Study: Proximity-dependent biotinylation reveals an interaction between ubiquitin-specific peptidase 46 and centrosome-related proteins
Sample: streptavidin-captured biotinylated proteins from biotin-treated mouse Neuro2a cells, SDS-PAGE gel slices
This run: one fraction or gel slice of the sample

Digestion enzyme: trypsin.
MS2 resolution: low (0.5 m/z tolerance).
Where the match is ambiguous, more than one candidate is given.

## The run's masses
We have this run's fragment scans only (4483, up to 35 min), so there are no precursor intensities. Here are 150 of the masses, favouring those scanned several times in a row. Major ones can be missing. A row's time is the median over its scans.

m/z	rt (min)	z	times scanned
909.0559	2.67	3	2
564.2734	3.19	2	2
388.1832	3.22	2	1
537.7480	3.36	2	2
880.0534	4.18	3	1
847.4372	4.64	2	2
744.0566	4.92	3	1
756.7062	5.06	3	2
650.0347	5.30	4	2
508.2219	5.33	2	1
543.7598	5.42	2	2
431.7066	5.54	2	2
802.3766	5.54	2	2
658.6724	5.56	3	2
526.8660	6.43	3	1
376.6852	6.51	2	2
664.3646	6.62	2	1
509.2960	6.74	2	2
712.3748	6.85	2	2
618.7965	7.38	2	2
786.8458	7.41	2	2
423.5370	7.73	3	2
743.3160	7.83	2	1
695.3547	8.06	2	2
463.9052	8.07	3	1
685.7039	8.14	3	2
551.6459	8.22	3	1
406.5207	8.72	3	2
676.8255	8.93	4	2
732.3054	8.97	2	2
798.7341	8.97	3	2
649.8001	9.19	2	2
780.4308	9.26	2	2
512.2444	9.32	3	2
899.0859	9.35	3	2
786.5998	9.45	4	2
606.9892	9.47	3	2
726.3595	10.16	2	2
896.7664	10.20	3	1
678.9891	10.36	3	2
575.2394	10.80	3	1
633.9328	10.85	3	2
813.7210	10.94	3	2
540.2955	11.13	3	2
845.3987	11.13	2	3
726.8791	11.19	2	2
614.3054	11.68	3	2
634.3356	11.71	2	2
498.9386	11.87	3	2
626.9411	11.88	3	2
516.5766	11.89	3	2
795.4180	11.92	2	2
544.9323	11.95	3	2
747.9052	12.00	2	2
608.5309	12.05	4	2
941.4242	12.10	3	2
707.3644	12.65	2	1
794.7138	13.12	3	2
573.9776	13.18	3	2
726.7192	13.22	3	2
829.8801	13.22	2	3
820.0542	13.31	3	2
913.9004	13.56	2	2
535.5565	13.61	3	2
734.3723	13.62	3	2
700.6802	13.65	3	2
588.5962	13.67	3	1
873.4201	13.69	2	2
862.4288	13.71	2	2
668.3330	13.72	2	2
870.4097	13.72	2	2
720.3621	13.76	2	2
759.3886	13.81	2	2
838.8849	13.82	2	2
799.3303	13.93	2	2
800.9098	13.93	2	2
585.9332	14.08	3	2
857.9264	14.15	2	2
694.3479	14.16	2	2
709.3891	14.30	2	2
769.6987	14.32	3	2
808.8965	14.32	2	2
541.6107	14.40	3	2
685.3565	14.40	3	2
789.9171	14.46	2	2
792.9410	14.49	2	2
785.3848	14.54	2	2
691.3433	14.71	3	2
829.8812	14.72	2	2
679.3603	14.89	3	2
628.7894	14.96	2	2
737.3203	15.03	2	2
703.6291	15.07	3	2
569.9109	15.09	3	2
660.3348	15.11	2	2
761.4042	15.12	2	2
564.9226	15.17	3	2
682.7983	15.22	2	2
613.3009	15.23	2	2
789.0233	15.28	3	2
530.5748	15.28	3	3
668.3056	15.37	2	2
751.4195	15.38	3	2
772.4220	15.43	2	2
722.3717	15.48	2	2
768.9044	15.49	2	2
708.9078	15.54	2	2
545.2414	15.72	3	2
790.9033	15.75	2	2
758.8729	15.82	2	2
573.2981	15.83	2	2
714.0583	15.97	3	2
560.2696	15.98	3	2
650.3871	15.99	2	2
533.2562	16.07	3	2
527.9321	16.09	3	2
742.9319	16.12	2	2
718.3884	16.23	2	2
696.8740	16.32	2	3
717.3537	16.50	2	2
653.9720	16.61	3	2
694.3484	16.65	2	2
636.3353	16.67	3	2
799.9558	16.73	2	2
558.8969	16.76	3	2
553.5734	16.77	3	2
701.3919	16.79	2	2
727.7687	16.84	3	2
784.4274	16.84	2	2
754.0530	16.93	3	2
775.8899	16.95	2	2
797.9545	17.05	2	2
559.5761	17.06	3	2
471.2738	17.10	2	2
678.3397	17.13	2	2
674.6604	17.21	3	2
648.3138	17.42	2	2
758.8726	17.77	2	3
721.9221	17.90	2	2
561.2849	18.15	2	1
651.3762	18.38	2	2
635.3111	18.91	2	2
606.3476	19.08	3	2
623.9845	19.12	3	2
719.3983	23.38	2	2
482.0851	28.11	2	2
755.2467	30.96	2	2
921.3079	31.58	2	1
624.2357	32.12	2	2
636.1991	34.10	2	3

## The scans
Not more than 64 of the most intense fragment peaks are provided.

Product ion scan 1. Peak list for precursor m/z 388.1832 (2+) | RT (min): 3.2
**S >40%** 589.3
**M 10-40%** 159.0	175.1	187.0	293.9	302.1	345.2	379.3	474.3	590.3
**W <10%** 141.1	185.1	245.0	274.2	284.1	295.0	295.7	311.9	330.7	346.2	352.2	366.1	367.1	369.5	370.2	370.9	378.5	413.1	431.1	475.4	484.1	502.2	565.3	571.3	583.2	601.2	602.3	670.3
Suggested sequence: DADEAVR, 99%
Peak annotations:
159.0 → a2
175.1 → y1
187.0 → b2
274.2 → y2
284.1 → b3-H2O
302.1 → b3
330.7 → y6++
345.2 → y3
379.3 → precursor-H2O++
413.1 → b4-H2O
431.1 → b4
474.3 → y4
475.4 → y4 13C
484.1 → b5-H2O
502.2 → b5
571.3 → y5-H2O
583.2 → b6-H2O
589.3 → y5
590.3 → y5 13C
601.2 → b6
602.3 → b6 13C

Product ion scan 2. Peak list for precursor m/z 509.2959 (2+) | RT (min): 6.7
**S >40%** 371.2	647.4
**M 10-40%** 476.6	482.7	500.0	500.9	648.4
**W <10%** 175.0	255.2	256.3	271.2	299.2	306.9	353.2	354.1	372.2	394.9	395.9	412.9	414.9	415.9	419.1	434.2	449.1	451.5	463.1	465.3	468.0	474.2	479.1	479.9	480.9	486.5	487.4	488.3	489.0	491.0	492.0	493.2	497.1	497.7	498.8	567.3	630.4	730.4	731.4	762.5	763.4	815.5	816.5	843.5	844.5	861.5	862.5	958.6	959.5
Suggested sequence: RVDPVYIR, 99%
Peak annotations:
175.0 → y1
353.2 → b3-H2O
354.1 → b3-NH3
371.2 → b3
372.2 → b3 13C
434.2 → y3-NH3
500.0 → precursor-H2O++
567.3 → b5
647.4 → y5
648.4 → y5 13C
730.4 → b6
731.4 → b6 13C
861.5 → y7
862.5 → y7 13C

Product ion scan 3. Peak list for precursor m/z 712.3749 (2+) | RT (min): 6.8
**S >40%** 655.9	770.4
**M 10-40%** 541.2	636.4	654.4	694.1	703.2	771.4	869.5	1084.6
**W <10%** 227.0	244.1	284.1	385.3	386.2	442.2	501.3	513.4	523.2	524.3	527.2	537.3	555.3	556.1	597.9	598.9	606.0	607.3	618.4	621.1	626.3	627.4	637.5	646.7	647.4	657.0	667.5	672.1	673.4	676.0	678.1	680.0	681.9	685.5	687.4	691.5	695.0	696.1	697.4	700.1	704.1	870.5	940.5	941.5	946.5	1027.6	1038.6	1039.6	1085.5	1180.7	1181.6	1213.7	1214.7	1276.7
Suggested sequence: IPEGSAVPATDAAPK, 99%
Peak annotations:
244.1 → y2
386.2 → y4
501.3 → y5
527.2 → a6
537.3 → b6-H2O
555.3 → b6
626.3 → a7
636.4 → b7-H2O
637.5 → b7-H2O 13C
654.4 → b7
655.9 → y14++
673.4 → y7
703.2 → precursor-H2O++
770.4 → y8
771.4 → y8 13C
869.5 → y9
870.5 → y9 13C
940.5 → y10
1027.6 → y11
1038.6 → b11
1039.6 → b11 13C
1084.6 → y12
1085.5 → y12 13C
1180.7 → b13
1181.6 → b13 13C
1213.7 → y13
1214.7 → y13 13C

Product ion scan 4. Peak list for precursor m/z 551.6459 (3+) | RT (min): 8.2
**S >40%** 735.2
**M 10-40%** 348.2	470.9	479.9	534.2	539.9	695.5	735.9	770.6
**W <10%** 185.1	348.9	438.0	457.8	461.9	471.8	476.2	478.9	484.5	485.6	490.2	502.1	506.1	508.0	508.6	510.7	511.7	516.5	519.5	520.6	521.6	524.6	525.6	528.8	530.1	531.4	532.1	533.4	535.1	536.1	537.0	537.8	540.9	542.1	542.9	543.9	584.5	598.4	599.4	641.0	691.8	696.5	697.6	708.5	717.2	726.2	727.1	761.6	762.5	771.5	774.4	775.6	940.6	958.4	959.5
Suggested sequence: IASTLKDNDPPIAVAK, 99%
Peak annotations:
185.1 → b2
348.2 → y7++
470.9 → b9-H2O++
479.9 → b9++
484.5 → y14-H2O+++ or y5-NH3
584.5 → y11++
598.4 → y6
599.4 → y6 13C
641.0 → y12++
695.5 → y7
696.5 → y7 13C
735.2 → y14++
770.6 → y15++
958.4 → b9
959.5 → b9 13C

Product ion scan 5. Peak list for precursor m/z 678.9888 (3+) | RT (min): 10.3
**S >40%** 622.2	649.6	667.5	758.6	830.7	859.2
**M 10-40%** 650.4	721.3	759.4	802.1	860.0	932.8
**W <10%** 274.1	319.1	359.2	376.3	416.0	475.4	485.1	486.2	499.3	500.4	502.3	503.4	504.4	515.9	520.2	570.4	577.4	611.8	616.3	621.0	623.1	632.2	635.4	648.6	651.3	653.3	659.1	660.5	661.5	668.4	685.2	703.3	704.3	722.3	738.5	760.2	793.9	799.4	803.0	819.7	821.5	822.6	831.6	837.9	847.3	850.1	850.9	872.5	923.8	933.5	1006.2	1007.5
Suggested sequence: GNFGGSFAGSFGGAGGHAPGVAR, 99%
Peak annotations:
319.1 → b3
359.2 → b4-NH3
376.3 → b4
475.4 → y11++
499.3 → y5
502.3 → b6-H2O
520.2 → b6
570.4 → y6
577.4 → y13++
616.3 → y21-H2O+++ or y21-NH3+++
621.0 → y14++
622.2 → y21+++
649.6 → y15++
667.5 → b7
668.4 → b7 13C
721.3 → b8-NH3
722.3 → b8-NH3 13C
738.5 → b8
758.6 → y17++
802.1 → y18++
830.7 → y19++
850.1 → y20-H2O++
859.2 → y20++
932.8 → y21++

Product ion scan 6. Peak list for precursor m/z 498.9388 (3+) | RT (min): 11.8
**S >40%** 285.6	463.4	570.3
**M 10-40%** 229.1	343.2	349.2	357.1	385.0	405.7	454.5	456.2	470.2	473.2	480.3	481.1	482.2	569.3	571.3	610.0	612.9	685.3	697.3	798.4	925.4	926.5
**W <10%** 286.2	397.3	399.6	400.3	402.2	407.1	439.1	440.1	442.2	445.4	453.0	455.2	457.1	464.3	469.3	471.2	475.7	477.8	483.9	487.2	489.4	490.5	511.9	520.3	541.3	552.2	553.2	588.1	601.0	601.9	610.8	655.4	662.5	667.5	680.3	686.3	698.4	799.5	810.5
Suggested sequence: NGVNALQLDPALNR, 99%
Peak annotations:
285.6 → y5++
343.2 → y6++
349.2 → b7++
357.1 → a4
399.6 → y7++
402.2 → y3
405.7 → b8++
439.1 → b5-NH3
440.1 → b5-NH3 13C
456.2 → b5
457.1 → b5 13C
463.4 → b9++
473.2 → y4
520.3 → y9++
541.3 → a6
569.3 → b6
570.3 → y5
571.3 → y5 13C
612.9 → y11++
662.5 → y12++
685.3 → y6
686.3 → y6 13C
697.3 → b7
698.4 → b7 13C
798.4 → y7
799.5 → y7 13C
810.5 → b8
925.4 → b9

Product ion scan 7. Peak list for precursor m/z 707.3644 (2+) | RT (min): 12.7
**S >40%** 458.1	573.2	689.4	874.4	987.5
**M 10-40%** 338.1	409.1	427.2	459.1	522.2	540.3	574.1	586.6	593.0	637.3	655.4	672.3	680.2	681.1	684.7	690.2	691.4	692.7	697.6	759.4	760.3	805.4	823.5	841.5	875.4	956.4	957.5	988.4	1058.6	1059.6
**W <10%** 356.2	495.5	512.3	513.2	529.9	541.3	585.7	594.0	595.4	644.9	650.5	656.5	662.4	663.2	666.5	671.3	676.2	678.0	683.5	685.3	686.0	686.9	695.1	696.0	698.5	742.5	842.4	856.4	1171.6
Suggested sequence: ELLALDSVDPEGR, 99%
Peak annotations:
356.2 → b3
427.2 → b4
458.1 → y4
459.1 → y4 13C
512.3 → a5
522.2 → b5-H2O
529.9 → y10++
540.3 → b5
541.3 → b5 13C
573.2 → y5
574.1 → y5 13C
637.3 → b6-H2O
655.4 → b6
656.5 → b6 13C
672.3 → y6
742.5 → b7
759.4 → y7
760.3 → y7 13C
823.5 → b8-H2O
841.5 → b8
842.4 → b8 13C
856.4 → y8-H2O
874.4 → y8
875.4 → y8 13C
956.4 → b9
957.5 → b9 13C
987.5 → y9
988.4 → y9 13C
1058.6 → y10
1059.6 → y10 13C
1171.6 → y11

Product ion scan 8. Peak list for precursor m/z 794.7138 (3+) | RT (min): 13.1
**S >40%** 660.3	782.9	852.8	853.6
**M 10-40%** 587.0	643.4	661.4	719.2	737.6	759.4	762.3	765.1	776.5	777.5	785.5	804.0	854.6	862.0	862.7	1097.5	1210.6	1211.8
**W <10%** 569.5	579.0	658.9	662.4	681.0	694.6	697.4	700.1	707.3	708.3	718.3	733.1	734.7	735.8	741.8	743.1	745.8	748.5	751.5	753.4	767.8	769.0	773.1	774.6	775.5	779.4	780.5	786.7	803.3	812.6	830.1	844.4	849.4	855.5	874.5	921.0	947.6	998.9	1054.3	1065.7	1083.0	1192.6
Suggested sequence: LYTEEAFDQLPQSTVPEMQR, 90%
Peak annotations:
587.0 → y10++
643.4 → y11++
660.3 → y5
661.4 → y5 13C
707.3 → b6
759.4 → y6
762.3 → b13++
765.1 → y13++
852.8 → b15-H2O++
862.0 → b15++
947.6 → y8
1097.5 → b9
1192.6 → b10-H2O
1210.6 → b10
1211.8 → b10 13C

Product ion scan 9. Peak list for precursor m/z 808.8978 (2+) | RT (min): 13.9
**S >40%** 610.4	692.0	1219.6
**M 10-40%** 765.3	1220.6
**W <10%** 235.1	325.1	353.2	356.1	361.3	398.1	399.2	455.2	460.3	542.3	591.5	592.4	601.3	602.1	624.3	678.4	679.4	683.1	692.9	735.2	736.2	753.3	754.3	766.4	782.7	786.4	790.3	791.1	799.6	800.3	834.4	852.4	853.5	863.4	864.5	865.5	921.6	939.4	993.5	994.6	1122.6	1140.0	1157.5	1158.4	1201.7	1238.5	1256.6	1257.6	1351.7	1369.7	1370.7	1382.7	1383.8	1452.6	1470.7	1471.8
Suggested sequence: SFYPEEVSSMVLTK, 99%
Peak annotations:
361.3 → y3
398.1 → b3
399.2 → b3 13C
460.3 → y4
591.5 → y5
592.4 → y5 13C
610.4 → y11++
678.4 → y6
679.4 → y6 13C
692.0 → y12++
753.3 → b6
754.3 → b6 13C
765.3 → y7
766.4 → y7 13C
834.4 → b7-H2O
852.4 → b7
853.5 → b7 13C
864.5 → y8
865.5 → y8 13C
939.4 → b8
993.5 → y9
994.6 → y9 13C
1122.6 → y10
1157.5 → b10
1201.7 → y11-H2O
1219.6 → y11
1220.6 → y11 13C
1238.5 → b11-H2O
1256.6 → b11
1257.6 → b11 13C
1351.7 → b12-H2O
1369.7 → b12
1370.7 → b12 13C
1382.7 → y12
1383.8 → y12 13C
1470.7 → b13
1471.8 → b13 13C

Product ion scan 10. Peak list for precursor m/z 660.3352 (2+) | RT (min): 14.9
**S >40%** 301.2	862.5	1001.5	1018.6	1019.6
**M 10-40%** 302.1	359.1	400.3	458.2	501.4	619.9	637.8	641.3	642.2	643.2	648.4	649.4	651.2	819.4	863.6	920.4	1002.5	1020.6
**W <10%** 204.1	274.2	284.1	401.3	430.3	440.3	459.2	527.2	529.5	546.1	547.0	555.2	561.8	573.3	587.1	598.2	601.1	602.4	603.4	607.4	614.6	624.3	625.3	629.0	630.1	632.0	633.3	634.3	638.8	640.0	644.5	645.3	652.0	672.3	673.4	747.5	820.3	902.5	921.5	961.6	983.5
Suggested sequence: DWGVDVFTVPGK, 99%
Peak annotations:
204.1 → y2
274.2 → a2
301.2 → y3
302.1 → b2
359.1 → b3
400.3 → y4
401.3 → y4 13C
430.3 → a4
440.3 → b4-H2O
458.2 → b4
459.2 → b4 13C
501.4 → y5
555.2 → b5-H2O
573.3 → b5
648.4 → y6
649.4 → y6 13C
651.2 → precursor-H2O++
672.3 → b6
673.4 → b6 13C
747.5 → y7
819.4 → b7
820.3 → b7 13C
862.5 → y8
863.6 → y8 13C
902.5 → b8-H2O
920.4 → b8
921.5 → b8 13C
961.6 → y9
1001.5 → b9-H2O
1002.5 → b9-H2O 13C
1018.6 → y10
1019.6 → b9
1020.6 → b9 13C

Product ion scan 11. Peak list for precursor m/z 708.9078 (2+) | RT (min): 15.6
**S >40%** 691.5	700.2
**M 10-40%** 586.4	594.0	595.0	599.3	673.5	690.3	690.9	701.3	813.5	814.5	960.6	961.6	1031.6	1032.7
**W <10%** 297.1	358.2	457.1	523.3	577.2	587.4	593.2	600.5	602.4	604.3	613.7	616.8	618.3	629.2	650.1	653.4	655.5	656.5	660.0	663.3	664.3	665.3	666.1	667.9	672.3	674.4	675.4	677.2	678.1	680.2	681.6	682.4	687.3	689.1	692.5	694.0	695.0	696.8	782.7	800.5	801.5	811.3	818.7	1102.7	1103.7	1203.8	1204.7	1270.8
Suggested sequence: VNTAAFLTPLELK, 99%
Peak annotations:
297.1 → b3-H2O
358.2 → a4
457.1 → b5
586.4 → b6-H2O
599.3 → y5
600.5 → y5 13C
602.4 → y11++
604.3 → b6
800.5 → b8-H2O
813.5 → y7
814.5 → y7 13C
960.6 → y8
961.6 → y8 13C
1031.6 → y9
1032.7 → y9 13C
1102.7 → y10
1203.8 → y11
1270.8 → b12

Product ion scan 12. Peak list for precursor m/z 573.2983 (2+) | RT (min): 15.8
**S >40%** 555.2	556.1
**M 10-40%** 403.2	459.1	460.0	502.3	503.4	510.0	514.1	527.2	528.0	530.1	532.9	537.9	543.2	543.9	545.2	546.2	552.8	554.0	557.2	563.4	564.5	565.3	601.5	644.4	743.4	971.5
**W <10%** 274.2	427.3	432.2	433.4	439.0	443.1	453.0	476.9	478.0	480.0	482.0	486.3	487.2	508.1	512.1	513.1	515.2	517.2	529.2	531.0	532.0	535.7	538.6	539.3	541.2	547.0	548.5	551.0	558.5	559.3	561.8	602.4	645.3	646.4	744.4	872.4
Suggested sequence: (+42.01)-MEELVVEVR, 99%
Peak annotations:
274.2 → y2
403.2 → y3
432.2 → b3
502.3 → y4
503.4 → y4 13C
517.2 → a4
527.2 → b4-H2O
545.2 → b4
546.2 → b4 13C
564.5 → precursor-H2O++
601.5 → y5
602.4 → y5 13C
644.4 → b5
645.3 → b5 13C
743.4 → b6
744.4 → b6 13C
872.4 → b7
971.5 → b8

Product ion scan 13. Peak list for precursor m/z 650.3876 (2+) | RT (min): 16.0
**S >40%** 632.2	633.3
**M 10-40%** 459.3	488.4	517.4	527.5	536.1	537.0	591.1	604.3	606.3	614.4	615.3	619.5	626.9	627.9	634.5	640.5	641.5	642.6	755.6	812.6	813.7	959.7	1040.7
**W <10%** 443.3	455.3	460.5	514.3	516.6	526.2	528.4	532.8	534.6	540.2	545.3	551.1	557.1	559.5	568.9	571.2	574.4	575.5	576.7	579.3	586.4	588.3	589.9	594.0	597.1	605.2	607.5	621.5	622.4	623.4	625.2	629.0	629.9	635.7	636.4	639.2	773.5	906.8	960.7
Suggested sequence: GAVLFGLDPAVIK, 99%
Peak annotations:
488.4 → b5
517.4 → a6
527.5 → y5
528.4 → y5 13C
537.0 → y10++
545.3 → b6
586.4 → y11++
640.5 → b7-H2O
641.5 → precursor-H2O++
755.6 → y7 or b8-H2O
773.5 → b8
812.6 → y8
813.7 → y8 13C
959.7 → y9
960.7 → y9 13C
1040.7 → b11

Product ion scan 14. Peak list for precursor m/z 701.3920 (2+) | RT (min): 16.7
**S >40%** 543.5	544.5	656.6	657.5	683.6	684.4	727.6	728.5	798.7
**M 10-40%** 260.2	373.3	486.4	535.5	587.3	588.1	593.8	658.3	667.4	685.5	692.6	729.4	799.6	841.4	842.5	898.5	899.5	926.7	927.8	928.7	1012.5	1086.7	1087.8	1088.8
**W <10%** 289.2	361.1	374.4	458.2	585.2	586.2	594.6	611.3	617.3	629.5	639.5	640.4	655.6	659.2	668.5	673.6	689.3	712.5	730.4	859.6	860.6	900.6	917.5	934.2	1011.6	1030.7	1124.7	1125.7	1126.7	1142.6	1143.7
Suggested sequence: ESVC(+57.02)QAALGLILK, 99%
Peak annotations:
260.2 → y2
373.3 → y3
374.4 → y3 13C
458.2 → b4-H2O
486.4 → y4
543.5 → y5
586.2 → b5-H2O
587.3 → b5-NH3
639.5 → y6-NH3
656.6 → y6
692.6 → precursor-H2O++
727.6 → y7
798.7 → y8
799.6 → y8 13C
841.4 → b8-H2O
859.6 → b8
898.5 → b9-H2O
926.7 → y9
1011.6 → b10-H2O
1012.5 → b10-NH3
1086.7 → y10
1124.7 → b11-H2O
1125.7 → b11-NH3
1126.7 → b11-NH3 13C
1142.6 → b11

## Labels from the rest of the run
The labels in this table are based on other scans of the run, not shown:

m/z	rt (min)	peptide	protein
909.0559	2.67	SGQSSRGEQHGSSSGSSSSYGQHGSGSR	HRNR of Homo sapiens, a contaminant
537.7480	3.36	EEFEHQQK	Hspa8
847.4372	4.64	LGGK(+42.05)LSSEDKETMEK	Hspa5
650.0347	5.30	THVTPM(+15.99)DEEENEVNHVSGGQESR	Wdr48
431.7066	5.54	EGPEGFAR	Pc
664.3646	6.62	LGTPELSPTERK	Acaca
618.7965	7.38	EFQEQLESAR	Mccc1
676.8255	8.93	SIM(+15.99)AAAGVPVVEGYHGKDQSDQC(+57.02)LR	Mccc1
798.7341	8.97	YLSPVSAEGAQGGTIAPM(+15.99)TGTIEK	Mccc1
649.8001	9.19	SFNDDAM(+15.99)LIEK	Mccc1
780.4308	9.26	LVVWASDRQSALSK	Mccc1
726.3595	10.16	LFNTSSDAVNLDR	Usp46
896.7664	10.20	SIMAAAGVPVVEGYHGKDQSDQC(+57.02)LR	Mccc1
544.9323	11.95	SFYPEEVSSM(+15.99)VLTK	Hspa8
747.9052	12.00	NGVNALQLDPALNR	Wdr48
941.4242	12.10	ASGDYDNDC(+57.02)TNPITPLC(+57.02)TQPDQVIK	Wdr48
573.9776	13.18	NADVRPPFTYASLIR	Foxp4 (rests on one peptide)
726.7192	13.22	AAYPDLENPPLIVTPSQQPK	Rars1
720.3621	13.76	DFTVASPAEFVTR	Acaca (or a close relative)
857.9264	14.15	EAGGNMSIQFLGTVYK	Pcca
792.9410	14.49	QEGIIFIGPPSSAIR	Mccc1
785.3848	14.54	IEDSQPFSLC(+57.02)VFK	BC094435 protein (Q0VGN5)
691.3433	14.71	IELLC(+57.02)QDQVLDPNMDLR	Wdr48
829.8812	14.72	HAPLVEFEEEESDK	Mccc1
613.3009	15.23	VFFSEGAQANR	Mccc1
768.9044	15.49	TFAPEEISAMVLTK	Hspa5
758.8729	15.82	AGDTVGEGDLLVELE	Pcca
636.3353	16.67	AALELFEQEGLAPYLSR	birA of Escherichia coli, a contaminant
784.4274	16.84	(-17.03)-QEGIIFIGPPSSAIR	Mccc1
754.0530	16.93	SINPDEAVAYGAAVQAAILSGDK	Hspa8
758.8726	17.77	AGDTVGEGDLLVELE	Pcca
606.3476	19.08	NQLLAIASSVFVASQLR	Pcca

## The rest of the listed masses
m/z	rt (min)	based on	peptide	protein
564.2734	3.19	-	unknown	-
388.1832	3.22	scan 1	DADEAVR	Pcca
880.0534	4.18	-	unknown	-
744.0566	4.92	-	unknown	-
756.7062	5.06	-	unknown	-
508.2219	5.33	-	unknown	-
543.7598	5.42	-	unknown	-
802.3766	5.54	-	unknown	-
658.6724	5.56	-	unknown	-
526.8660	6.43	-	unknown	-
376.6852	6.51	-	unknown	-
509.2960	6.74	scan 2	RVDPVYIR	Acaca
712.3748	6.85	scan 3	IPEGSAVPATDAAPK	Septin9
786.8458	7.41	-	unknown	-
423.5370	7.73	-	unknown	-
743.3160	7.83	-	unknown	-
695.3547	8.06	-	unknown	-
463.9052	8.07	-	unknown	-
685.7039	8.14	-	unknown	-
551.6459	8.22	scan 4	IASTLKDNDPPIAVAK	Pdia4
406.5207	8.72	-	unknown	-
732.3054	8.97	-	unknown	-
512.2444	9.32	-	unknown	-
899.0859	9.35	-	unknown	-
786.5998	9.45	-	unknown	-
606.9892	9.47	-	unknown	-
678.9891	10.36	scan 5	GNFGGSFAGSFGGAGGHAPGVAR	Hnrnpm
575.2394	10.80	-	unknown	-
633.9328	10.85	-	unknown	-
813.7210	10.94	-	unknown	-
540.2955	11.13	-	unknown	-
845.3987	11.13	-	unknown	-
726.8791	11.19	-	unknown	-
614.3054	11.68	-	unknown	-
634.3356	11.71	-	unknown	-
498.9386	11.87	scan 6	NGVNALQLDPALNR	Wdr48
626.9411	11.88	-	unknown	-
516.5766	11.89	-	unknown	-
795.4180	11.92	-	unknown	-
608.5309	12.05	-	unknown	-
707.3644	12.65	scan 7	ELLALDSVDPEGR	Bag3
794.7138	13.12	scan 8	LYTEEAFDQLPQSTVPEMQR	Dhx35
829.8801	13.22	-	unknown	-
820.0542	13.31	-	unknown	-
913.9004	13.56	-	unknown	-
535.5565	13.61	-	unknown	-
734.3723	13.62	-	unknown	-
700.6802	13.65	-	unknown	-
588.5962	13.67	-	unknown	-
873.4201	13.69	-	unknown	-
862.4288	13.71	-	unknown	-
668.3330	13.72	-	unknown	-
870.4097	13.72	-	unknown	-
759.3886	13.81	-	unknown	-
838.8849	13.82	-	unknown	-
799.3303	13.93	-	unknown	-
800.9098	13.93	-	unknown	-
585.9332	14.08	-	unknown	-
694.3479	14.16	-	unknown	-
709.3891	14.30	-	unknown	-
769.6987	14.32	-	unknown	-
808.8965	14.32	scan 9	SFYPEEVSSMVLTK	Hspa8
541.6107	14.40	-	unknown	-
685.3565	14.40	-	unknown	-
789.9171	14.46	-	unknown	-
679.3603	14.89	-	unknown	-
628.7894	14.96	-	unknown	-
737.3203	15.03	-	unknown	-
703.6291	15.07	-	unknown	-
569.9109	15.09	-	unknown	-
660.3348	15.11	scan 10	DWGVDVFTVPGK	birA of Escherichia coli, a contaminant
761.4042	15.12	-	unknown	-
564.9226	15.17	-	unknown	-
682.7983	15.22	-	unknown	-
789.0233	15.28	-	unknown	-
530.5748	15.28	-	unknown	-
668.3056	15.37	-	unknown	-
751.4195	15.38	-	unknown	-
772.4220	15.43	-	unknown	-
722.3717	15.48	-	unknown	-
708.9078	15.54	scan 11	VNTAAFLTPLELK	Cd2ap
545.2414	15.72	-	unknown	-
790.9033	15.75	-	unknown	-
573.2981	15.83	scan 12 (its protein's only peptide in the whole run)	(+42.01)-MEELVVEVR	Fmr1 (rests on one peptide)
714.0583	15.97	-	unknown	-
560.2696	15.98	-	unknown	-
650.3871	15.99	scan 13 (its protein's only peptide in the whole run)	GAVLFGLDPAVIK	Hspa12a (rests on one peptide)
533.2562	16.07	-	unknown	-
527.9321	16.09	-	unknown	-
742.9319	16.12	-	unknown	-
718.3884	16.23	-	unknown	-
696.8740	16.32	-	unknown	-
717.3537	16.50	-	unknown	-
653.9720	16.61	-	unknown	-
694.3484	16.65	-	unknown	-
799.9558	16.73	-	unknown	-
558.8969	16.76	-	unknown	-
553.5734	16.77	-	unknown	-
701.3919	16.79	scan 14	ESVC(+57.02)QAALGLILK	Mccc1
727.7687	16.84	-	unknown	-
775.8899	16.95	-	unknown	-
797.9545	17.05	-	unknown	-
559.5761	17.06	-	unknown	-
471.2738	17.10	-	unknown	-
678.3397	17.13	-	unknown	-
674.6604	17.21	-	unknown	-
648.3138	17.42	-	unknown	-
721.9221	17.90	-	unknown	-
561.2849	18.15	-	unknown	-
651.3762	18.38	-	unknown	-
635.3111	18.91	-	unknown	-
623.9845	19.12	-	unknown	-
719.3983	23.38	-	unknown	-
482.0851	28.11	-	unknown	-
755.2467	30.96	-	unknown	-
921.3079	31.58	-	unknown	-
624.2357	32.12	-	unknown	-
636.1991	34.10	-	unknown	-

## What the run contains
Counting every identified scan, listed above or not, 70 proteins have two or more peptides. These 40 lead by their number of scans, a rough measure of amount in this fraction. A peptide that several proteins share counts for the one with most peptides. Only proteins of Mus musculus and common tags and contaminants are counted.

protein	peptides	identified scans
Propionyl-CoA carboxylase alpha chain, mitochondrial (Pcca, Q91ZA3)	65	140
Methylcrotonoyl-CoA carboxylase subunit alpha, mitochondrial (Mccc1, Q99MR8)	54	136
Heat shock cognate 71 kDa protein (Hspa8, P63017)	50	87
Pyruvate carboxylase, mitochondrial (Pc, Q05920)	53	72
Acetyl-CoA carboxylase 1 (Acaca, Q5SWU9)	60	66
WD repeat-containing protein 48 (Wdr48, Q8BH57)	42	66
Endoplasmic reticulum chaperone BiP (Hspa5, P20029)	35	44
Heterogeneous nuclear ribonucleoprotein M (Hnrnpm, Q9D0E1)	31	37
Stress-70 protein, mitochondrial (Hspa9, P38647)	27	37
Bifunctional ligase/repressor BirA (birA, P06709, Escherichia coli), a common contaminant	15	27
Polyadenylate-binding protein 1 (Pabpc1, P29341)	23	26
Ubiquitin carboxyl-terminal hydrolase 46 (Usp46, P62069)	19	26
Keratin, type II cytoskeletal 1 (KRT1, P04264, Homo sapiens), a common contaminant	19	19
ATP-dependent RNA helicase DDX3X (Ddx3x, Q62167)	16	19
Trypsin (P00761, Sus scrofa), a common contaminant	7	19
Dystrophia myotonica WD repeat-containing protein (Dmwd, Q08274)	15	16
Arginine--tRNA ligase, cytoplasmic (Rars1, Q9D0I9)	14	15
Lysine--tRNA ligase (Kars1, Q99MN1)	12	15
BAG family molecular chaperone regulator 3 (Bag3, Q9JLV1)	12	14
Segment polarity protein dishevelled homolog DVL-3 (Dvl3, Q61062)	12	13
Probable ATP-dependent RNA helicase DHX35 (Dhx35, A2ACQ1)	12	13
Keratin, type I cytoskeletal 9 (KRT9, P35527, Homo sapiens), a common contaminant	11	11
Propionyl-CoA carboxylase beta chain, mitochondrial (Pccb, Q99MN9)	10	10
Septin-9 (Septin9, Q80UG5)	9	10
Clathrin interactor 1 (Clint1, Q99KN9)	7	10
Src substrate cortactin (Cttn, Q60598)	9	9
Ran GTPase-activating protein 1 (Rangap1, P46061)	8	8
Dihydropyrimidinase-like 3 (Dpysl3, E9PWE8)	8	8
Methylcrotonoyl-CoA carboxylase beta chain, mitochondrial (Mccc2, Q3ULD5)	7	8
Keratin, type I cytoskeletal 10 (KRT10, P13645, Homo sapiens), a common contaminant	7	8
HAUS augmin-like complex subunit 5 (Haus5, Q9D786)	7	7
Leucine-rich repeat-containing protein 47 (Lrrc47, Q505F5)	7	7
Hornerin (HRNR, Q86YZ3, Homo sapiens), a common contaminant	7	7
Eukaryotic translation initiation factor 4B (Eif4b, Q8BGD9)	6	6
Sorting nexin-1 (Snx1, Q9WV80)	6	6
Amino acid transporter heavy chain SLC3A2 (Slc3a2, P10852)	4	4
RNA-binding protein FXR1 (Fxr1, Q61584)	4	4
Calpain-6 (Capn6, O35646)	4	4
TGF-beta-activated kinase 1 and MAP3K7-binding protein 2 (Tab2, Q99K90)	4	4
Mitogen-activated protein kinase kinase kinase 7 (Map3k7, Q62073)	4	4